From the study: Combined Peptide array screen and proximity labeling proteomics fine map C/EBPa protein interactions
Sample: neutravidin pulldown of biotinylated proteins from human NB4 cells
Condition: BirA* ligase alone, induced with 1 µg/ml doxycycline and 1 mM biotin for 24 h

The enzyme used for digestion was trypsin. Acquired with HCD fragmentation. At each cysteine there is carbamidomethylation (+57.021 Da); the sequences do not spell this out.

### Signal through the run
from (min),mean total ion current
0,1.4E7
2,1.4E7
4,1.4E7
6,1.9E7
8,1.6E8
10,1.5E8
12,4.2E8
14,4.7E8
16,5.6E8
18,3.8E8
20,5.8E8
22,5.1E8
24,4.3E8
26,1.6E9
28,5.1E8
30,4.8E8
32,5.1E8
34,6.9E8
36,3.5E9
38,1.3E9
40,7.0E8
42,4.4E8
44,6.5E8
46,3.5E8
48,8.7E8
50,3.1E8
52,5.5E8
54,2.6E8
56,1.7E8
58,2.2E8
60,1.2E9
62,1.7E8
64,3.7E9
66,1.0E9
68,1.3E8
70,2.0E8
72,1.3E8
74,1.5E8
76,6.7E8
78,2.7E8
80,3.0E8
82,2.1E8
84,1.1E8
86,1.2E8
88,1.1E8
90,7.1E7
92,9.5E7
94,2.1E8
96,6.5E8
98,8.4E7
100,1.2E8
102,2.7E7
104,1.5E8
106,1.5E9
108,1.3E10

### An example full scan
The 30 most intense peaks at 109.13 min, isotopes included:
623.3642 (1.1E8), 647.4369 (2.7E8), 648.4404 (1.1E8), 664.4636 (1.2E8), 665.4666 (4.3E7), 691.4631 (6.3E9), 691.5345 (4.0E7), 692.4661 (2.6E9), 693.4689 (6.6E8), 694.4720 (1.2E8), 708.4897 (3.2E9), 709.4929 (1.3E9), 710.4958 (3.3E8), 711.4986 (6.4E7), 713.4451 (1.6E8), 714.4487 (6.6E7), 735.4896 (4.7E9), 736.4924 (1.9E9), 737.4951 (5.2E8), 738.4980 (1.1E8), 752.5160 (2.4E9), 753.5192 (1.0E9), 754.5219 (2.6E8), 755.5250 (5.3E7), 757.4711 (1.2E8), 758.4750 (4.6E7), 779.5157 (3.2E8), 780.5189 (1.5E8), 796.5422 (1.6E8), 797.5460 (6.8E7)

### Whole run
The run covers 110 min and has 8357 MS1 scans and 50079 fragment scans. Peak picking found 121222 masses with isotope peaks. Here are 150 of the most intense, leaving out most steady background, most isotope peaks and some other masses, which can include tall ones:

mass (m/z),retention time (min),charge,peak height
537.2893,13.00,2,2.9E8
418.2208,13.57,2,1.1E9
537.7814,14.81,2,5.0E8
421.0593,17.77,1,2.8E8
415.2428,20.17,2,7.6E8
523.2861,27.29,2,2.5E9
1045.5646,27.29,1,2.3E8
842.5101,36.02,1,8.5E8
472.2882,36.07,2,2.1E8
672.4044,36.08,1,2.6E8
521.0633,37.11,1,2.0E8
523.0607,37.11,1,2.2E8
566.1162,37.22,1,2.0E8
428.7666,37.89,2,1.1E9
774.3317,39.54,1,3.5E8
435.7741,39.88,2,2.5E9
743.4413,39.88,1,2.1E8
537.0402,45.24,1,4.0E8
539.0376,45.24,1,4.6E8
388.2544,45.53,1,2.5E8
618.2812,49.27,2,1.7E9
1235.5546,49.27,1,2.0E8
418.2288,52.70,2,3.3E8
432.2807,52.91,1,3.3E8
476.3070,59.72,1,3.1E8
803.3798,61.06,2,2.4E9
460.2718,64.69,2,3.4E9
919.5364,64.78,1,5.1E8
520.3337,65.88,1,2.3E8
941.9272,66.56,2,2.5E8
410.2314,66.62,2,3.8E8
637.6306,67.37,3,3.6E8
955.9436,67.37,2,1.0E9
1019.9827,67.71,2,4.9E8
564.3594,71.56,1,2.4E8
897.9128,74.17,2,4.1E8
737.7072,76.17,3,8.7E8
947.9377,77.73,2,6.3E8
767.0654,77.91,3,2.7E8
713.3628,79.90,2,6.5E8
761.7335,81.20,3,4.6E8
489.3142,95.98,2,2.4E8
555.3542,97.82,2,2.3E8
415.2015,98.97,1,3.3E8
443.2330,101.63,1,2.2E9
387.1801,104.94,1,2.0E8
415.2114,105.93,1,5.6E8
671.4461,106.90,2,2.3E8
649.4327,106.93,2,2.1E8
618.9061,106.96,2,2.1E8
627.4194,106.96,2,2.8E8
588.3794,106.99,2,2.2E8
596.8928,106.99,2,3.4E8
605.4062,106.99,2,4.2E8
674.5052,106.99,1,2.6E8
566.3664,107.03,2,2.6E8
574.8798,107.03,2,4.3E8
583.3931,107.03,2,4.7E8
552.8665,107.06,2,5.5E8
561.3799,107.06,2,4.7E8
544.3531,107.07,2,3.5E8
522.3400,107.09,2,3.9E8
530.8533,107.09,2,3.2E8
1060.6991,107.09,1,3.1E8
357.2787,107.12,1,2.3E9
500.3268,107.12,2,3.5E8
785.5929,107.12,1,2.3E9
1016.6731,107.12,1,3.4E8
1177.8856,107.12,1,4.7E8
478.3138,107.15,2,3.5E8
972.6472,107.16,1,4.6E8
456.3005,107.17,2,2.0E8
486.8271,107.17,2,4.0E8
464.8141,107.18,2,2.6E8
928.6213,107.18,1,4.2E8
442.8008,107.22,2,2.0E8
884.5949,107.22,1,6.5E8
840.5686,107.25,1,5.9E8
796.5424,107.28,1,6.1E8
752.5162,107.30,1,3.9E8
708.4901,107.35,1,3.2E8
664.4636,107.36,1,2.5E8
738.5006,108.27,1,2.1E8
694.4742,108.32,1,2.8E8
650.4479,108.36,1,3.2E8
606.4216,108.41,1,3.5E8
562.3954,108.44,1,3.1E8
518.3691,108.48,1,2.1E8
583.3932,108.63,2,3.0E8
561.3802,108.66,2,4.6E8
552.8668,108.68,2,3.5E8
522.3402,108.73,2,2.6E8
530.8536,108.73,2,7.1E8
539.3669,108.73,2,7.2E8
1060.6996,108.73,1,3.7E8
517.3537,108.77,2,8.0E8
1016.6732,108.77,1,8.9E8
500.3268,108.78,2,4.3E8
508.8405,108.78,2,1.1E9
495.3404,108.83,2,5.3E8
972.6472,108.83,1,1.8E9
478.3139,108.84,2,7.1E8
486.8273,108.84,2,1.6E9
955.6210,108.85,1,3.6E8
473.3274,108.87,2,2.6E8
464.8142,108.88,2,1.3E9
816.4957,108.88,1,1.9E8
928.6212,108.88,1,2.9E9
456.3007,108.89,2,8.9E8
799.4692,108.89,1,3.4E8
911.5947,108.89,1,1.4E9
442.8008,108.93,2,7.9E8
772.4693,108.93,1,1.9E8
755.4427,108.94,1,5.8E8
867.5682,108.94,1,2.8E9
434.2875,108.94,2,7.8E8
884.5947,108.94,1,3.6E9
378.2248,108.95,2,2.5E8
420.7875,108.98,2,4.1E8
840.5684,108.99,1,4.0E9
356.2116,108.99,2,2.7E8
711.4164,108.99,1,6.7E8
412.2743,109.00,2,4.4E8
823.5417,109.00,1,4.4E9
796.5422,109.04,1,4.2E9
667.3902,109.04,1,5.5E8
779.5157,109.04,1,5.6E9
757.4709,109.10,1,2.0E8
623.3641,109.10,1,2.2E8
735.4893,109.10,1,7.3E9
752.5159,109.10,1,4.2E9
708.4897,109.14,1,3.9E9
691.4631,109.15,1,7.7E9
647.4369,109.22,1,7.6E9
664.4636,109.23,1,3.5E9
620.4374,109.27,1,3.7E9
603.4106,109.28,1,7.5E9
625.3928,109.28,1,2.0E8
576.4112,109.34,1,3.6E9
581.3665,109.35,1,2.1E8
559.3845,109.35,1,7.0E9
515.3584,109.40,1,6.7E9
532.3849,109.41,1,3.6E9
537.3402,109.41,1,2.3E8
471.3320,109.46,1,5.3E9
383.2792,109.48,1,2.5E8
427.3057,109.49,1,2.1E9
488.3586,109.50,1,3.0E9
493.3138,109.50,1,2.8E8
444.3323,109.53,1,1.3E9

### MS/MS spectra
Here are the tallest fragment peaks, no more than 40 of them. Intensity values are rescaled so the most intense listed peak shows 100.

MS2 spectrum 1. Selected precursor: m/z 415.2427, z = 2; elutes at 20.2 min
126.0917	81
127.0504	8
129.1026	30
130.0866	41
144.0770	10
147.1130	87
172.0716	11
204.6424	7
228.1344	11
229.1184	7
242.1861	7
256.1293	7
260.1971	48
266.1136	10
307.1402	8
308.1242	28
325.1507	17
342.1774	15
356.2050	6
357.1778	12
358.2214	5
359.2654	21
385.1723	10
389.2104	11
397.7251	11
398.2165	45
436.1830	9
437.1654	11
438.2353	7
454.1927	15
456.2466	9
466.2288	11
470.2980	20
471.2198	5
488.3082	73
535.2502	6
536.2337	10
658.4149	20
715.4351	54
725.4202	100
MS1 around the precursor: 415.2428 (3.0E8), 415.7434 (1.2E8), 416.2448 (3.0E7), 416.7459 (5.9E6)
Assignments: y1+ at 147.11; y2+ at 260.20; y3+ at 359.27; y4+ at 488.31; b2+ at 228.13; b3+ at 342.18; b4+ at 471.22; y1-H2O+ at 129.10; y1-NH3+ at 130.09; y2-H2O+ at 242.19; y4-H2O+ at 470.30; b3-NH3+ at 325.15; b4-NH3+ at 454.19; internal NEVL at 456.25
Best candidate: QVNEVLK (0.98)

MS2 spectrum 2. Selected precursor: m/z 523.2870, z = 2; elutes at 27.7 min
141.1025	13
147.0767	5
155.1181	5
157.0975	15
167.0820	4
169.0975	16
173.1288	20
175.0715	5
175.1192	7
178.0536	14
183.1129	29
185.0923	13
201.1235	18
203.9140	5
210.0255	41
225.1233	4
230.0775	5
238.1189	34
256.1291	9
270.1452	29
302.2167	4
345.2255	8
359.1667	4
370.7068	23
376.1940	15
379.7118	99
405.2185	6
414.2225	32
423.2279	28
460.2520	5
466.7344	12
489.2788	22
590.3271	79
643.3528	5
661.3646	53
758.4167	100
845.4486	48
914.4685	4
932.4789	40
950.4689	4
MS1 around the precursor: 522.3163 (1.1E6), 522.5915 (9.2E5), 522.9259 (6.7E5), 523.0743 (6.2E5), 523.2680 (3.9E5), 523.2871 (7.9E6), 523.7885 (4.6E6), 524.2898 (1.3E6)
Assignments: y1+ at 175.12; y3+ at 376.19; y4+ at 489.28; y5+ at 590.33; y6+ at 661.36; y7+ at 758.42; y7++ at 379.71; y8+ at 845.45; y8++ at 423.23; y9+ at 932.48; b2+ at 201.12; y3-NH3+ at 359.17; y6-H2O+ at 643.35; y7-H2O++ at 370.71; y8-H2O++ at 414.22; y9-H2O+ at 914.47; b2-H2O+ at 183.11; b3-H2O+ at 270.15; a2+ at 173.13; internal PA-CO at 141.10; internal SS-CO at 147.08; internal SP-CO at 157.10; internal SP-H2O at 167.08; internal PA at 169.10; internal SS at 175.07; internal SP at 185.09; internal SPA-H2O at 238.12; internal SPA at 256.13
Best candidate: LSSPATLNSR (0.99)

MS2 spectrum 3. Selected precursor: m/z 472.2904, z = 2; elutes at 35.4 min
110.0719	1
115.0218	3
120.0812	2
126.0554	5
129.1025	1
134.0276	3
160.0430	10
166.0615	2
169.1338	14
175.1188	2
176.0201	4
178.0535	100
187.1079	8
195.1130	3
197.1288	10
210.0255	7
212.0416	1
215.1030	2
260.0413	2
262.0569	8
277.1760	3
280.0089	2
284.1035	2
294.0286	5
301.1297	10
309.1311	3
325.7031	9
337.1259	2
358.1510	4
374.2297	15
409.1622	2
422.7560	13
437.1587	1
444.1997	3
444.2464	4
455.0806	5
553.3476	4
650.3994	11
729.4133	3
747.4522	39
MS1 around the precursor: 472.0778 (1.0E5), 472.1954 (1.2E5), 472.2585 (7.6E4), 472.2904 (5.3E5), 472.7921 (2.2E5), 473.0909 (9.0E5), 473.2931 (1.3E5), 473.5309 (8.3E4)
Assignments: y1+ at 175.12; y5+ at 553.35; y5++ at 277.18; y6+ at 650.40; y6++ at 325.70; y7+ at 747.45; y7++ at 374.23; y8++ at 422.76; b2+ at 197.13; a2+ at 169.13
Best candidate: VPPPPPIAR (0.99)

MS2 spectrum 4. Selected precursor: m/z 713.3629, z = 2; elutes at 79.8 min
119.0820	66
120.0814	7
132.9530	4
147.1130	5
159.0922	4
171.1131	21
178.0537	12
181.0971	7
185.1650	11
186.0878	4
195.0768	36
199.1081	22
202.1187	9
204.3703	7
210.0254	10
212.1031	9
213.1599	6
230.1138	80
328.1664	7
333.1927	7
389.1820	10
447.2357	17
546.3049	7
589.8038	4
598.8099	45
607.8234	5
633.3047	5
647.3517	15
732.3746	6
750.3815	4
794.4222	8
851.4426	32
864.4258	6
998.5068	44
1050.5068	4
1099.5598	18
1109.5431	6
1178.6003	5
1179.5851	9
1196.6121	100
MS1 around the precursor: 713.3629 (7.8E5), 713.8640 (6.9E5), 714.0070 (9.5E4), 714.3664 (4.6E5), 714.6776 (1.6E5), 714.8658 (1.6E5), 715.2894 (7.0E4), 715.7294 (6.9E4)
Assignments: y1+ at 147.11; y2+ at 333.19; y3+ at 447.24; y4+ at 546.30; y5+ at 647.35; y6+ at 794.42; y7+ at 851.44; y8+ at 998.51; y9+ at 1099.56; y10+ at 1196.61; y10++ at 598.81; b2+ at 230.11; y10-H2O+ at 1178.60; y10-NH3+ at 1179.59; y10-H2O++ at 589.80; b2-H2O+ at 212.10; a2+ at 202.12; internal PT-CO at 171.11; internal PT-H2O at 181.10; internal PT at 199.11; immonium F at 120.08; immonium W at 159.09
Best candidate: TQPTFGFTVNWK (0.99)

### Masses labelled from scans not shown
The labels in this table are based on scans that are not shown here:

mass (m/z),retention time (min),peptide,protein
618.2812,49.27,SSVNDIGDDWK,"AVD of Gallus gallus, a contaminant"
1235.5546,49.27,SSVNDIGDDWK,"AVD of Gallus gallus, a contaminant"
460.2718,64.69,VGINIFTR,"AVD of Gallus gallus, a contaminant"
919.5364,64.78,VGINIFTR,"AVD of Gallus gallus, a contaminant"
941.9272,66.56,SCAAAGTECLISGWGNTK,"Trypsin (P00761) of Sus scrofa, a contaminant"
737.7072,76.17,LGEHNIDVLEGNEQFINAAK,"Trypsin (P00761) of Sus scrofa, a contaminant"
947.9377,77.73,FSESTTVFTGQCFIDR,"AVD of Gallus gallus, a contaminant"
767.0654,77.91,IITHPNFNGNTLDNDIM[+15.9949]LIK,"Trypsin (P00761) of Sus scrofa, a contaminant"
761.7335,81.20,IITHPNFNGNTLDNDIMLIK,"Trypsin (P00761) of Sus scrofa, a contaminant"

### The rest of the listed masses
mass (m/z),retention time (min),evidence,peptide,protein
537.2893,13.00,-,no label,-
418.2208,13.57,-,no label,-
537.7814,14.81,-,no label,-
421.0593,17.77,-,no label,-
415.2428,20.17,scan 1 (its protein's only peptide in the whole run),QVNEVLK,HMCN1 (rests on one peptide)
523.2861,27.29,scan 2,LSSPATLNSR,"Trypsin (P00761) of Sus scrofa, a contaminant"
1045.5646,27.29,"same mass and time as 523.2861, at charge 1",LSSPATLNSR,"Trypsin (P00761) of Sus scrofa, a contaminant"
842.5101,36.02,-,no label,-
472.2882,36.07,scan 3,VPPPPPIAR,HNRNPC
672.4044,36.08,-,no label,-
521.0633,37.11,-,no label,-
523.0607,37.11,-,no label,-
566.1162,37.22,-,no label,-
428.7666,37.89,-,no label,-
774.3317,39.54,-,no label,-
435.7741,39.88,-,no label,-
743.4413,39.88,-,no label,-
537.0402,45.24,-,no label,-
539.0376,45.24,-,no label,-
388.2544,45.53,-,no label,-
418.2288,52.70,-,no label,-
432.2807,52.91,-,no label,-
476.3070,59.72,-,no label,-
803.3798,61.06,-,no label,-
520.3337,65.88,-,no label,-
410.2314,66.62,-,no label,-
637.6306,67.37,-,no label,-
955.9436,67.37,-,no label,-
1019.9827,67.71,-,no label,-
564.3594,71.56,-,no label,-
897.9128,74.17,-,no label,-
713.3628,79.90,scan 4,TQPTFGFTVNWK,"AVD of Gallus gallus, a contaminant"
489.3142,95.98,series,"likely a PEG-type polymer or detergent, one of a series with steps of C2H4O",-
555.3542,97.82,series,"likely a PEG-type polymer or detergent, one of a series with steps of C2H4O",-
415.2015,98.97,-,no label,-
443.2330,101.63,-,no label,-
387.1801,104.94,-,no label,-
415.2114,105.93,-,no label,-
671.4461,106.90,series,"likely a PEG-type polymer or detergent, one of a series with steps of C2H4O",-
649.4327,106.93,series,"likely a PEG-type polymer or detergent, one of a series with steps of C2H4O",-
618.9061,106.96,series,"likely a PEG-type polymer or detergent, one of a series with steps of C2H4O",-
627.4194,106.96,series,"likely a PEG-type polymer or detergent, one of a series with steps of C2H4O",-
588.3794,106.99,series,"likely a PEG-type polymer or detergent, one of a series with steps of C2H4O",-
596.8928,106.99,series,"likely a PEG-type polymer or detergent, one of a series with steps of C2H4O",-
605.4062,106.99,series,"likely a PEG-type polymer or detergent, one of a series with steps of C2H4O",-
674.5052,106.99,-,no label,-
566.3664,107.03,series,"likely a PEG-type polymer or detergent, one of a series with steps of C2H4O",-
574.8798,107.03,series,"likely a PEG-type polymer or detergent, one of a series with steps of C2H4O",-
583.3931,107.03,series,"likely a PEG-type polymer or detergent, one of a series with steps of C2H4O",-
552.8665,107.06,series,"likely a PEG-type polymer or detergent, one of a series with steps of C2H4O",-
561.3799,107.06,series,"likely a PEG-type polymer or detergent, one of a series with steps of C2H4O",-
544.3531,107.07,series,"likely a PEG-type polymer or detergent, one of a series with steps of C2H4O",-
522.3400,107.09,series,"likely a PEG-type polymer or detergent, one of a series with steps of C2H4O",-
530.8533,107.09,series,"likely a PEG-type polymer or detergent, one of a series with steps of C2H4O",-
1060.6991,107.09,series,"likely a PEG-type polymer or detergent, one of a series with steps of C2H4O",-
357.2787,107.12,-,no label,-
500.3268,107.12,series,"likely a PEG-type polymer or detergent, one of a series with steps of C2H4O",-
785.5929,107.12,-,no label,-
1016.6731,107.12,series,"likely a PEG-type polymer or detergent, one of a series with steps of C2H4O",-
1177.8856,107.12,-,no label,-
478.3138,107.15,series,"likely a PEG-type polymer or detergent, one of a series with steps of C2H4O",-
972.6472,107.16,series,"likely a PEG-type polymer or detergent, one of a series with steps of C2H4O",-
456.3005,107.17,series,"likely a PEG-type polymer or detergent, one of a series with steps of C2H4O",-
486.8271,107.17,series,"likely a PEG-type polymer or detergent, one of a series with steps of C2H4O",-
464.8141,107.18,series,"likely a PEG-type polymer or detergent, one of a series with steps of C2H4O",-
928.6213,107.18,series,"likely a PEG-type polymer or detergent, one of a series with steps of C2H4O",-
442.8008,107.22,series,"likely a PEG-type polymer or detergent, one of a series with steps of C2H4O",-
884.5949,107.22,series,"likely a PEG-type polymer or detergent, one of a series with steps of C2H4O",-
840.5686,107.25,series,"likely a PEG-type polymer or detergent, one of a series with steps of C2H4O",-
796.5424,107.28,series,"likely a PEG-type polymer or detergent, one of a series with steps of C2H4O",-
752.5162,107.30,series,"likely a PEG-type polymer or detergent, one of a series with steps of C2H4O",-
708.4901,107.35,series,"likely a PEG-type polymer or detergent, one of a series with steps of C2H4O",-
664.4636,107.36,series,"likely a PEG-type polymer or detergent, one of a series with steps of C2H4O",-
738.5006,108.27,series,"likely a PEG-type polymer or detergent, one of a series with steps of C2H4O",-
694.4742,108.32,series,"likely a PEG-type polymer or detergent, one of a series with steps of C2H4O",-
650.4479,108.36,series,"likely a PEG-type polymer or detergent, one of a series with steps of C2H4O",-
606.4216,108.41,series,"likely a PEG-type polymer or detergent, one of a series with steps of C2H4O",-
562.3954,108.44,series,"likely a PEG-type polymer or detergent, one of a series with steps of C2H4O",-
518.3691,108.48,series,"likely a PEG-type polymer or detergent, one of a series with steps of C2H4O",-
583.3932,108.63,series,"likely a PEG-type polymer or detergent, one of a series with steps of C2H4O",-
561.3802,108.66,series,"likely a PEG-type polymer or detergent, one of a series with steps of C2H4O",-
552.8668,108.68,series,"likely a PEG-type polymer or detergent, one of a series with steps of C2H4O",-
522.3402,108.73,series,"likely a PEG-type polymer or detergent, one of a series with steps of C2H4O",-
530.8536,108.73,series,"likely a PEG-type polymer or detergent, one of a series with steps of C2H4O",-
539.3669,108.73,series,"likely a PEG-type polymer or detergent, one of a series with steps of C2H4O",-
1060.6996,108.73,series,"likely a PEG-type polymer or detergent, one of a series with steps of C2H4O",-
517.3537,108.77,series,"likely a PEG-type polymer or detergent, one of a series with steps of C2H4O",-
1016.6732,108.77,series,"likely a PEG-type polymer or detergent, one of a series with steps of C2H4O",-
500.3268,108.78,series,"likely a PEG-type polymer or detergent, one of a series with steps of C2H4O",-
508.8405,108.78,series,"likely a PEG-type polymer or detergent, one of a series with steps of C2H4O",-
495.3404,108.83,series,"likely a PEG-type polymer or detergent, one of a series with steps of C2H4O",-
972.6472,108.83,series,"likely a PEG-type polymer or detergent, one of a series with steps of C2H4O",-
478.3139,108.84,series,"likely a PEG-type polymer or detergent, one of a series with steps of C2H4O",-
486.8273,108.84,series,"likely a PEG-type polymer or detergent, one of a series with steps of C2H4O",-
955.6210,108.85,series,"likely a PEG-type polymer or detergent, one of a series with steps of C2H4O",-
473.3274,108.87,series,"likely a PEG-type polymer or detergent, one of a series with steps of C2H4O",-
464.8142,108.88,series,"likely a PEG-type polymer or detergent, one of a series with steps of C2H4O",-
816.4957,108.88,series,"likely a PEG-type polymer or detergent, one of a series with steps of C2H4O",-
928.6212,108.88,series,"likely a PEG-type polymer or detergent, one of a series with steps of C2H4O",-
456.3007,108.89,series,"likely a PEG-type polymer or detergent, one of a series with steps of C2H4O",-
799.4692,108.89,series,"likely a PEG-type polymer or detergent, one of a series with steps of C2H4O",-
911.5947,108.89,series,"likely a PEG-type polymer or detergent, one of a series with steps of C2H4O",-
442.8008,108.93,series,"likely a PEG-type polymer or detergent, one of a series with steps of C2H4O",-
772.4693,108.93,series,"likely a PEG-type polymer or detergent, one of a series with steps of C2H4O",-
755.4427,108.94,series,"likely a PEG-type polymer or detergent, one of a series with steps of C2H4O",-
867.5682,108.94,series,"likely a PEG-type polymer or detergent, one of a series with steps of C2H4O",-
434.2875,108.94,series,"likely a PEG-type polymer or detergent, one of a series with steps of C2H4O",-
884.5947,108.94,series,"likely a PEG-type polymer or detergent, one of a series with steps of C2H4O",-
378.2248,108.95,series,"likely a PEG-type polymer or detergent, one of a series with steps of C2H4O",-
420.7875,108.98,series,"likely a PEG-type polymer or detergent, one of a series with steps of C2H4O",-
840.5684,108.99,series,"likely a PEG-type polymer or detergent, one of a series with steps of C2H4O",-
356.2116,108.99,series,"likely a PEG-type polymer or detergent, one of a series with steps of C2H4O",-
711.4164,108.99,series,"likely a PEG-type polymer or detergent, one of a series with steps of C2H4O",-
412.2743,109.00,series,"likely a PEG-type polymer or detergent, one of a series with steps of C2H4O",-
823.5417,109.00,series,"likely a PEG-type polymer or detergent, one of a series with steps of C2H4O",-
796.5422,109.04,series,"likely a PEG-type polymer or detergent, one of a series with steps of C2H4O",-
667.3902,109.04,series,"likely a PEG-type polymer or detergent, one of a series with steps of C2H4O",-
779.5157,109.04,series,"likely a PEG-type polymer or detergent, one of a series with steps of C2H4O",-
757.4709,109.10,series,"likely a PEG-type polymer or detergent, one of a series with steps of C2H4O",-
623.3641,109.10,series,"likely a PEG-type polymer or detergent, one of a series with steps of C2H4O",-
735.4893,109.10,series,"likely a PEG-type polymer or detergent, one of a series with steps of C2H4O",-
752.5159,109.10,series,"likely a PEG-type polymer or detergent, one of a series with steps of C2H4O",-
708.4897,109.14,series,"likely a PEG-type polymer or detergent, one of a series with steps of C2H4O",-
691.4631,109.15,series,"likely a PEG-type polymer or detergent, one of a series with steps of C2H4O",-
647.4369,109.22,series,"likely a PEG-type polymer or detergent, one of a series with steps of C2H4O",-
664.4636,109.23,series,"likely a PEG-type polymer or detergent, one of a series with steps of C2H4O",-
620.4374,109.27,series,"likely a PEG-type polymer or detergent, one of a series with steps of C2H4O",-
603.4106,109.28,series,"likely a PEG-type polymer or detergent, one of a series with steps of C2H4O",-
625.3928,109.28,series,"likely a PEG-type polymer or detergent, one of a series with steps of C2H4O",-
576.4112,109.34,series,"likely a PEG-type polymer or detergent, one of a series with steps of C2H4O",-
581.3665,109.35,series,"likely a PEG-type polymer or detergent, one of a series with steps of C2H4O",-
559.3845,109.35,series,"likely a PEG-type polymer or detergent, one of a series with steps of C2H4O",-
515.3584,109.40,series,"likely a PEG-type polymer or detergent, one of a series with steps of C2H4O",-
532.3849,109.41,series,"likely a PEG-type polymer or detergent, one of a series with steps of C2H4O",-
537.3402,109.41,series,"likely a PEG-type polymer or detergent, one of a series with steps of C2H4O",-
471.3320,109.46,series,"likely a PEG-type polymer or detergent, one of a series with steps of C2H4O",-
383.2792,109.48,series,"likely a PEG-type polymer or detergent, one of a series with steps of C2H4O",-
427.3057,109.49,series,"likely a PEG-type polymer or detergent, one of a series with steps of C2H4O",-
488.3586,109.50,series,"likely a PEG-type polymer or detergent, one of a series with steps of C2H4O",-
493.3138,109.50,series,"likely a PEG-type polymer or detergent, one of a series with steps of C2H4O",-
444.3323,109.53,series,"likely a PEG-type polymer or detergent, one of a series with steps of C2H4O",-

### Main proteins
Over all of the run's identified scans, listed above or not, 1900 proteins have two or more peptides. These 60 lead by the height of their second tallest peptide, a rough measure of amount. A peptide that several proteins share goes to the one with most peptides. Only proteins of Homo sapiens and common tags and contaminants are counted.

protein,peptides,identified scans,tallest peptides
"Trypsin (P00761, Sus scrofa), a common contaminant",49,157,3.0E9 2.5E9 8.7E8
"Avidin (AVD, P02701, Gallus gallus), a common contaminant",64,301,3.4E9 1.7E9 6.5E8
"Actin, cytoplasmic 1 (ACTB, P60709)",52,110,5.5E8 1.9E8 1.8E8
"60 kDa heat shock protein, mitochondrial (HSPD1, P10809)",61,112,1.8E8 1.4E8 7.8E7
"Large ribosomal subunit protein uL4 (RPL4, P36578)",44,66,1.8E8 9.1E7 8.8E7
"Lysozyme C (LYZ, P00698, Gallus gallus), a common contaminant",25,63,8.5E7 8.1E7 7.0E7
"Keratin, type II cytoskeletal 1 (KRT1, P04264), a common contaminant",60,94,1.1E8 6.9E7 6.2E7
"Elongation factor 1-alpha 1 (EEF1A1, P68104) (or a close relative)",31,46,2.0E8 6.8E7 4.2E7
"Keratin, type I cytoskeletal 9 (KRT9, P35527), a common contaminant",35,63,8.0E7 6.7E7 6.4E7
"Keratin, type II cuticular Hb3 (KRT83, P78385), a common contaminant",8,8,5.8E7 5.5E7 1.5E7
"Large ribosomal subunit protein eL19 (RPL19, P84098)",13,20,1.5E8 5.1E7 2.7E7
"Keratin, type I cytoskeletal 10 (KRT10, P13645), a common contaminant",41,64,8.5E7 5.0E7 5.0E7
"Large ribosomal subunit protein uL30 (RPL7, P18124)",37,45,8.8E7 4.9E7 3.4E7
"Heterogeneous nuclear ribonucleoproteins A2/B1 (HNRNPA2B1, P22626)",42,63,5.4E7 4.7E7 3.5E7
"Protein-L-isoaspartate(D-aspartate) O-methyltransferase (PCMT1, P22061)",30,50,5.9E7 4.7E7 4.6E7
"Myosin-9 (MYH9, P35579)",187,308,4.5E7 4.3E7 4.0E7
"Large ribosomal subunit protein eL18 (RPL18, Q07020)",18,23,5.7E7 4.0E7 3.2E7
"Histone H3.1 (H3C1, P68431) (or a close relative)",9,9,8.1E7 3.3E7 2.8E7
"Large ribosomal subunit protein eL28 (RPL28, P46779)",15,18,3.7E7 3.2E7 2.0E7
"Tubulin beta chain (TUBB, P07437)",32,70,4.7E7 3.1E7 3.0E7
"Bifunctional ligase/repressor BirA (birA, P06709, Escherichia coli), a common contaminant",32,53,8.6E7 3.1E7 1.8E7
"Myosin light polypeptide 6 (MYL6, P60660)",13,22,2.9E7 2.8E7 1.2E7
"Keratin, type II cytoskeletal 2 epidermal (KRT2, P35908), a common contaminant",43,50,4.1E7 2.7E7 2.1E7
"Small ribosomal subunit protein uS7 (RPS5, P46782)",17,24,3.8E7 2.7E7 1.5E7
"GTP-binding nuclear protein Ran (RAN, P62826)",16,19,3.4E7 2.4E7 2.4E7
"Heat shock protein HSP 90-beta (HSP90AB1, P08238)",40,55,2.8E7 2.3E7 1.9E7
"Keratin, type II cuticular Hb5 (KRT85, P78386), a common contaminant",30,43,2.7E7 2.2E7 1.6E7
"Tubulin alpha-1B chain (TUBA1B, P68363) (or a close relative)",35,58,2.3E7 2.1E7 1.9E7
"Cofilin-1 (CFL1, P23528)",22,31,2.2E7 2.0E7 1.4E7
"Histone H4 (H4C1, P62805)",18,24,6.0E7 2.0E7 1.6E7
"Nucleophosmin (NPM1, P06748)",16,24,4.4E7 2.0E7 6.9E6
"Histone H2B type 1-D (H2BC5, P58876) (or a close relative)",8,13,2.7E7 2.0E7 9.3E6
"Histone H2A type 1-B/E (H2AC4, P04908) (or a close relative)",4,6,2.1E7 2.0E7 7.4E6
"Large ribosomal subunit protein eL32 (RPL32, P62910)",12,19,2.0E7 1.9E7 1.5E7
"Alpha-enolase (ENO1, P06733)",28,38,4.6E7 1.8E7 1.2E7
"Large ribosomal subunit protein eL15 (RPL15, P61313)",18,20,4.5E7 1.8E7 1.5E7
"Pyruvate carboxylase, mitochondrial (PC, P11498)",63,89,1.8E7 1.7E7 1.7E7
"Heat shock protein beta-1 (HSPB1, P04792)",17,26,1.9E7 1.7E7 1.2E7
"ADP/ATP translocase 2 (SLC25A5, P05141)",19,29,5.1E7 1.5E7 1.3E7
"Heat shock cognate 71 kDa protein (HSPA8, P11142)",43,54,1.5E7 1.4E7 1.3E7
"Large ribosomal subunit protein uL2 (RPL8, P62917)",17,21,2.0E7 1.4E7 1.3E7
"Large ribosomal subunit protein uL13 (RPL13A, P40429)",15,21,2.2E7 1.4E7 8.4E6
"Fatty acid synthase (FASN, P49327)",101,135,1.3E7 1.3E7 1.0E7
"Large ribosomal subunit protein uL3 (RPL3, P39023)",38,52,1.9E7 1.3E7 1.2E7
"Vimentin (VIM, P08670)",39,50,1.6E7 1.3E7 1.0E7
"Small ribosomal subunit protein eS1 (RPS3A, P61247)",29,39,1.8E7 1.3E7 5.1E6
"Small ribosomal subunit protein uS3 (RPS3, P23396)",20,26,1.5E7 1.3E7 8.2E6
"Poly(rC)-binding protein 1 (PCBP1, Q15365)",17,26,2.2E7 1.3E7 9.2E6
"Small ribosomal subunit protein eS8 (RPS8, P62241)",19,22,1.4E7 1.3E7 1.1E7
"Small ribosomal subunit protein uS5 (RPS2, P15880)",18,19,2.4E7 1.3E7 8.6E6
"Methylcrotonoyl-CoA carboxylase beta chain, mitochondrial (MCCC2, Q9HCC0)",31,44,1.6E7 1.2E7 4.2E6
"T-complex protein 1 subunit theta (CCT8, P50990)",36,42,1.3E7 1.2E7 1.1E7
"Keratin, type I cytoskeletal 16 (KRT16, P08779), a common contaminant",31,39,1.3E7 1.2E7 8.8E6
"Large ribosomal subunit protein uL1 (RPL10A, P62906)",15,27,2.6E7 1.2E7 2.9E6
"Small ribosomal subunit protein uS4 (RPS9, P46781)",21,25,1.7E7 1.2E7 1.2E7
"Large ribosomal subunit protein uL10 (RPLP0, P05388)",14,18,2.7E7 1.2E7 8.2E6
"Large ribosomal subunit protein eL20 (RPL18A, Q02543)",13,18,1.7E7 1.2E7 8.8E6
"Large ribosomal subunit protein uL11 (RPL12, P30050)",11,18,1.6E7 1.2E7 1.1E7
"Resistin (RETN, Q9HD89)",7,13,1.6E7 1.2E7 6.6E6
"Propionyl-CoA carboxylase alpha chain, mitochondrial (PCCA, P05165)",47,54,1.1E7 1.1E7 6.8E6

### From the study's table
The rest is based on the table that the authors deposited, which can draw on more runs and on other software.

Proximity labeling (BioID) of full-length C/EBPα p42 in human NB4 acute promyelocytic leukemia cells (1 to 233 of 466)

C/EBPα is a myeloid transcription factor. Its full-length p42 isoform was fused at the C-terminus to a promiscuous biotin ligase (BirA*) and expressed from a doxycycline-inducible lentiviral vector in the human acute promyelocytic leukemia line NB4. Cells were grown with doxycycline and biotin for 24 h, and biotinylated proteins, which sat near the fusion protein during that time, were captured on neutravidin beads. Pull-downs from cells expressing BirA* alone serve as the comparison.

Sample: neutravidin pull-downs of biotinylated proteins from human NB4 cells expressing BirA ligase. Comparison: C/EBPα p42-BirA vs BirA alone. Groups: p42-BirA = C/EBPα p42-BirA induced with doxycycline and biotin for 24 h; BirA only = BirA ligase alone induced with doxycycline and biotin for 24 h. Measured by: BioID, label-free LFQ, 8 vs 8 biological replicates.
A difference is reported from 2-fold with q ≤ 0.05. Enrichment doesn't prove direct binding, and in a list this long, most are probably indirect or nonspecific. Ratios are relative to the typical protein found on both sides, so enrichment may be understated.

Of 2860 proteins tested, 466 were enriched.

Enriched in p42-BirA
- CEBPA | 1400-fold, 8/8 agree, q=4e-07
- CEBPE | 100-fold, 8/8 agree, q=3e-07
- HOXD13 | 81-fold, 8/8 agree, q=3e-07
- TCF20 | 75-fold, 8/8 agree, q=8e-07
- NCOA1 | 68-fold, 4/4 agree, q=0.0009
- ARID1B | 57-fold, 8/8 agree, q=5e-07
- NCOA2 | 47-fold, 8/8 agree, q=6e-05
- ZEB2 | 45-fold, 8/8 agree, q=2e-06
- TRERF1 | 45-fold, 8/8 agree, q=1e-05
- NCOA3 | 41-fold, 8/8 agree, q=6e-06
- CHD7 | 37-fold, 8/8 agree, q=3e-07
- NCOR2 | 35-fold, 8/8 agree, q=8e-07
- ZNF292 | 35-fold, 8/8 agree, q=3e-06
- NFIL3 | 35-fold, 4/4 agree, q=0.0002
- ARID3B | 31-fold, 8/8 agree, q=1e-07
- EP300 | 31-fold, 8/8 agree, q=5e-05
- CBFB | 30-fold, 8/8 agree, q=8e-09
- BCOR | 27-fold, 8/8 agree, q=9e-06
- JUNB | 27-fold, 8/8 agree, q=8e-08
- FLI1 | 25-fold, 8/8 agree, q=4e-08
- DACH1 | 24-fold, 8/8 agree, q=7e-08
- CEBPD | 24-fold, 4/4 agree, q=0.04
- GSE1 | 23-fold, 8/8 agree, q=2e-07
- BCL11A | 22-fold, 8/8 agree, q=1e-06
- RAD54L2 | 22-fold, 4/4 agree, q=0.001
- TLE3 | 21-fold, 4/4 agree, q=0.003
- IPO7 | 21-fold, 8/8 agree, q=2e-08
- CUX1 | 20-fold, 8/8 agree, q=6e-07
- MAML1 | 20-fold, 4/4 agree, q=0.0005
- AHDC1 | 20-fold, 8/8 agree, q=3e-05
- ARID3A | 19-fold, 8/8 agree, q=7e-08
- UBN2 | 19-fold, 8/8 agree, q=2e-06
- FOSL2 | 19-fold, 8/8 agree, q=1e-05
- TRIM33 | 18-fold, 8/8 agree, q=1e-08
- ZNF609 | 18-fold, 8/8 agree, q=9e-07
- PRR12 | 17-fold, 8/8 agree, q=0.0002
- NCOR1 | 17-fold, 8/8 agree, q=1e-07
- NFRKB | 16-fold, 8/8 agree, q=2e-06
- ZC3H10 | 16-fold, 4/4 agree, q=0.01
- MED15 | 16-fold, 4/4 agree, q=0.0004
- ATF2 | 16-fold, 4/4 agree, q=0.001
- TRIM24 | 16-fold, 8/8 agree, q=8e-07
- DNTTIP1 | 16-fold, 8/8 agree, q=2e-07
- LIN54 | 15-fold, 8/8 agree, q=8e-07
- TET2 | 15-fold, 8/8 agree, q=1e-07
- ZNF217 | 15-fold, 4/4 agree, q=1e-05
- MIDEAS | 15-fold, 8/8 agree, q=4e-05
- SPEN | 15-fold, 8/8 agree, q=7e-07
- IKZF1 | 14-fold, 8/8 agree, q=4e-08
- RREB1 | 14-fold, 8/8 agree, q=2e-07
- NCOA6 | 14-fold, 8/8 agree, q=1e-06
- ZNF281 | 13-fold, 8/8 agree, q=2e-08
- RUNX2 | 13-fold, 4/4 agree, q=0.0001
- ZNF516 | 13-fold, 8/8 agree, q=8e-08
- TBL1XR1 | 13-fold, 8/8 agree, q=4e-07
- FOXP1 | 13-fold, 8/8 agree, q=3e-06
- ZNF384 | 12-fold, 8/8 agree, q=1e-06
- SIRT1 | 12-fold, 8/8 agree, q=0.0002
- RUNX1 | 12-fold, 8/8 agree, q=4e-07
- ATF7 | 12-fold, 4/4 agree, q=0.0003
- MYB | 12-fold, 8/8 agree, q=0.0003
- MYBL2 | 12-fold, 8/8 agree, q=2e-05
- TFAP4 | 11-fold, 4/4 agree, q=0.01
- JUN | 11-fold, 4/4 agree, q=5e-05
- NR2C1 | 11-fold, 8/8 agree, q=7e-06
- GPS2 | 11-fold, 4/4 agree, q=0.001
- ETV6 | 10-fold, 8/8 agree, q=1e-05
- ARNT | 10-fold, 4/4 agree, q=5e-05
- NR2C2 | 9.6-fold, 8/8 agree, q=2e-07
- BICRA | 9.6-fold, 8/8 agree, q=7e-05
- GABPA | 9.3-fold, 8/8 agree, q=4e-08
- ARID1A | 9.3-fold, 8/8 agree, q=3e-06
- PBX2 | 9.2-fold, 4/4 agree, q=0.0002
- RLF | 9.1-fold, 4/4 agree, q=0.0005
- LIN9 | 9-fold, 4/4 agree, q=0.0008
- KMT2D | 9-fold, 8/8 agree, q=4e-06
- LCORL | 8.7-fold, 4/4 agree, q=0.0009
- ZNF362 | 8.7-fold, 8/8 agree, q=0.0002
- JUND | 8.6-fold, 4/4 agree, q=0.0004
- IRF2BP2 | 8.5-fold, 8/8 agree, q=8e-09
- PIAS1 | 8.4-fold, 4/4 agree, q=0.0004
- FBRSL1 | 8.2-fold, 4/4 agree, q=0.002
- EBF3/EBF1 | 8.2-fold, 8/8 agree, q=4e-06
- MNT | 8.1-fold, 4/4 agree, q=0.001
- KDM6B | 8-fold, 4/4 agree, q=4e-05
- ZNF148 | 8-fold, 8/8 agree, q=8e-09
- RARA | 8-fold, 8/8 agree, q=2e-05
- EP400 | 7.9-fold, 8/8 agree, q=1e-06
- FOXP4 | 7.9-fold, 6/6 agree, q=0.004
- HDAC4 | 7.9-fold, 8/8 agree, q=1e-06
- C15orf39 | 7.9-fold, 4/4 agree, q=0.001
- OGT | 7.7-fold, 8/8 agree, q=5e-07
- ZBTB21 | 7.7-fold, 8/8 agree, q=0.0002
- MLLT6 | 7.7-fold, 8/8 agree, q=1e-06
- FOSL1 | 7.7-fold, 4/4 agree, q=0.001
- ZBTB40 | 7.6-fold, 4/4 agree, q=0.001
- MEF2A | 7.5-fold, 4/4 agree, q=0.0004
- RAI1 | 7.4-fold, 4/4 agree, q=0.0008
- NACC1 | 7.3-fold, 8/8 agree, q=3e-08
- NAB2 | 7.3-fold, 8/8 agree, q=5e-05
- RFX1 | 7.2-fold, 8/8 agree, q=5e-07
- PHF21A | 7.1-fold, 4/4 agree, q=9e-05
- FOXK2 | 7.1-fold, 8/8 agree, q=2e-07
- MAX | 7.1-fold, 8/8 agree, q=0.0006
- ZSCAN21 | 7.1-fold, 8/8 agree, q=0.0005
- GOPC | 7.1-fold, 8/8 agree, q=1e-07
- IRF2BP1 | 7.1-fold, 8/8 agree, q=1e-07
- SAP130 | 7.1-fold, 8/8 agree, q=5e-08
- RBAK | 7.1-fold, 4/4 agree, q=0.0004
- PRRC2B | 6.9-fold, 8/8 agree, q=2e-07
- DPF2 | 6.9-fold, 8/8 agree, q=5e-07
- JMJD1C | 6.9-fold, 8/8 agree, q=1e-07
- RESF1 | 6.8-fold, 4/4 agree, q=0.0009
- NAB1 | 6.8-fold, 4/4 agree, q=0.002
- KDM2B | 6.7-fold, 4/4 agree, q=0.001
- CDK8 | 6.6-fold, 4/4 agree, q=0.0007
- POGZ | 6.6-fold, 8/8 agree, q=5e-07
- ZHX3 | 6.5-fold, 8/8 agree, q=2e-05
- ESS2 | 6.5-fold, 8/8 agree, q=3e-08
- GFI1 | 6.3-fold, 8/8 agree, q=4e-06
- IPO8 | 6.2-fold, 4/4 agree, q=0.0002
- KMT2C | 6-fold, 4/4 agree, q=0.007
- KMT2A | 6-fold, 8/8 agree, q=4e-06
- RFX5 | 6-fold, 8/8 agree, q=2e-05
- WIZ | 5.9-fold, 8/8 agree, q=4e-06
- MAFG | 5.8-fold, 8/8 agree, q=2e-06
- ZKSCAN4 | 5.8-fold, 8/8 agree, q=2e-06
- LENG8 | 5.8-fold, 8/8 agree, q=5e-06
- ETS1 | 5.7-fold, 4/4 agree, q=0.0001
- MEF2D | 5.7-fold, 8/8 agree, q=1e-07
- NIPBL | 5.7-fold, 8/8 agree, q=2e-07
- USF2 | 5.7-fold, 4/4 agree, q=0.001
- RPA1 | 5.7-fold, 8/8 agree, q=0.0004
- ZNF644 | 5.6-fold, 8/8 agree, q=0.0001
- NSD1 | 5.6-fold, 4/4 agree, q=0.0005
- ZNF184 | 5.6-fold, 8/8 agree, q=1e-05
- SMARCE1 | 5.5-fold, 8/8 agree, q=3e-07
- QSER1 | 5.5-fold, 8/8 agree, q=2e-05
- ZMYM4 | 5.4-fold, 8/8 agree, q=3e-06
- HDAC3 | 5.4-fold, 8/8 agree, q=3e-06
- CHD8 | 5.4-fold, 8/8 agree, q=3e-08
- BRD4 | 5.4-fold, 8/8 agree, q=6e-07
- CDCA2 | 5.3-fold, 8/8 agree, q=5e-05
- ELF1 | 5.3-fold, 8/8 agree, q=1e-07
- FOXJ3 | 5.3-fold, 4/4 agree, q=0.0008
- CHD6 | 5.3-fold, 4/4 agree, q=0.005
- POU2F1 | 5.3-fold, 4/4 agree, q=0.0009
- ZNF131 | 5.2-fold, 8/8 agree, q=2e-06
- HMG20B | 5.2-fold, 4/4 agree, q=0.0002
- TCF3 | 5.2-fold, 8/8 agree, q=0.0002
- PPIL2 | 5.1-fold, 8/8 agree, q=8e-07
- KDM6A | 5.1-fold, 8/8 agree, q=0.003
- ZNF646 | 5-fold, 4/4 agree, q=0.002
- MAFK | 5-fold, 8/8 agree, q=8e-05
- SMARCC1 | 5-fold, 8/8 agree, q=2e-07
- L3MBTL3 | 4.9-fold, 4/4 agree, q=0.0001
- PHF12 | 4.8-fold, 8/8 agree, q=2e-05
- KDM3A | 4.8-fold, 8/8 agree, q=3e-08
- ZNF24 | 4.8-fold, 8/8 agree, q=0.0001
- ZBTB9 | 4.8-fold, 8/8 agree, q=8e-07
- VGLL4 | 4.7-fold, 4/4 agree, q=0.0002
- NAP1L1 | 4.7-fold, 8/8 agree, q=2e-08
- CEBPB | 4.6-fold, 8/8 agree, q=0.0005
- MED25 | 4.6-fold, 4/4 agree, q=0.0001
- GABPB1 | 4.5-fold, 8/8 agree, q=4e-05
- SETX | 4.5-fold, 8/8 agree, q=5e-06
- HIVEP1 | 4.5-fold, 8/8 agree, q=0.001
- ZNF143 | 4.4-fold, 4/4 agree, q=0.002
- PPIL3 | 4.4-fold, 8/8 agree, q=8e-07
- TAF4 | 4.4-fold, 8/8 agree, q=2e-05
- ZNF687 | 4.4-fold, 8/8 agree, q=8e-07
- EHMT1 | 4.4-fold, 8/8 agree, q=0.0004
- ZMYND8 | 4.4-fold, 8/8 agree, q=9e-07
- ZNF655 | 4.4-fold, 8/8 agree, q=0.0001
- PCF11 | 4.3-fold, 8/8 agree, q=6e-06
- FOXK1 | 4.3-fold, 8/8 agree, q=2e-07
- YEATS2 | 4.3-fold, 8/8 agree, q=0.0002
- ZNF451 | 4.2-fold, 8/8 agree, q=1e-05
- SLU7 | 4.2-fold, 8/8 agree, q=8e-08
- SMARCB1 | 4.2-fold, 8/8 agree, q=6e-06
- EYA3 | 4.2-fold, 8/8 agree, q=8e-06
- STAG2 | 4.2-fold, 8/8 agree, q=2e-06
- UBN1 | 4.2-fold, 4/4 agree, q=0.0003
- SMARCC2 | 4.1-fold, 8/8 agree, q=5e-07
- ZFP91 | 4.1-fold, 8/8 agree, q=0.0003
- MED1 | 4.1-fold, 8/8 agree, q=4e-08
- BCL7C | 4.1-fold, 4/4 agree, q=0.004
- KANSL3 | 4.1-fold, 4/4 agree, q=0.0005
- RCOR3 | 4-fold, 4/4 agree, q=0.0009
- KDM3B | 4-fold, 8/8 agree, q=7e-08
- CCDC174 | 4-fold, 8/8 agree, q=4e-07
- GTF3C1 | 4-fold, 8/8 agree, q=2e-07
- ZNF318 | 4-fold, 8/8 agree, q=2e-06
- RPA2 | 4-fold, 4/4 agree, q=0.006
- PIAS2 | 4-fold, 4/4 agree, q=0.002
- CHD9 | 4-fold, 4/4 agree, q=0.01
- WAC | 4-fold, 8/8 agree, q=3e-06
- NSD3 | 3.9-fold, 8/8 agree, q=0.001
- C9orf78 | 3.9-fold, 8/8 agree, q=2e-08
- ZNF174 | 3.9-fold, 8/8 agree, q=9e-06
- ANLN | 3.9-fold, 8/8 agree, q=1e-07
- MED17 | 3.9-fold, 8/8 agree, q=4e-07
- PCGF1 | 3.9-fold, 4/4 agree, q=0.004
- NAP1L4 | 3.8-fold, 8/8 agree, q=1e-08
- BCORL1 | 3.8-fold, 7/8 agree, q=0.007
- GTF3C2 | 3.8-fold, 7/7 agree, q=0.004
- KANSL1 | 3.8-fold, 4/4 agree, q=0.0007
- CDK7 | 3.8-fold, 4/4 agree, q=0.01
- ZNF12 | 3.8-fold, 8/8 agree, q=5e-05
- CCNT1 | 3.7-fold, 8/8 agree, q=1e-07
- GMEB2 | 3.7-fold, 4/4 agree, q=0.002
- ZBED4 | 3.7-fold, 4/4 agree, q=0.002
- UBE2O | 3.7-fold, 8/8 agree, q=6e-06
- ZBTB10 | 3.7-fold, 4/4 agree, q=0.0002
- SENP6 | 3.7-fold, 8/8 agree, q=0.0002
- THOC7 | 3.7-fold, 8/8 agree, q=2e-05
- BEND3 | 3.7-fold, 8/8 agree, q=7e-07
- RAVER2 | 3.6-fold, 4/4 agree, q=0.001
- SMARCA2 | 3.6-fold, 8/8 agree, q=3e-07
- CCNK | 3.6-fold, 8/8 agree, q=8e-07
- EMSY | 3.6-fold, 8/8 agree, q=8e-05
- STAG1 | 3.6-fold, 8/8 agree, q=1e-06
- ATF7IP | 3.6-fold, 4/4 agree, q=0.0003
- RNF113A | 3.5-fold, 8/8 agree, q=5e-07

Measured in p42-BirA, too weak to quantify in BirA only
- EGR1 | 8/8 replicates
- HOXA13 | 8/8 replicates
- PPARG | 8/8 replicates
- TFAP2A | 8/8 replicates
- ZBTB34 | 8/8 replicates
- PITX1 | 8/8 replicates
- BAZ2B | 8/8 replicates
- E2F8 | 8/8 replicates
- TGIF1 | 8/8 replicates

Besides the bait itself, the most enriched proteins are transcription factors and co-regulators: the related C/EBPε and C/EBPδ, which can dimerize with C/EBPα through the leucine zipper, the nuclear receptor coactivators NCOA1–3, the acetyltransferase p300, and the BAF/SWI-SNF subunit ARID1B. Proximity labeling marks neighbours over a day of labeling, so not every enriched protein binds C/EBPα directly, and the fusion is expressed from a transgene rather than at the endogenous level.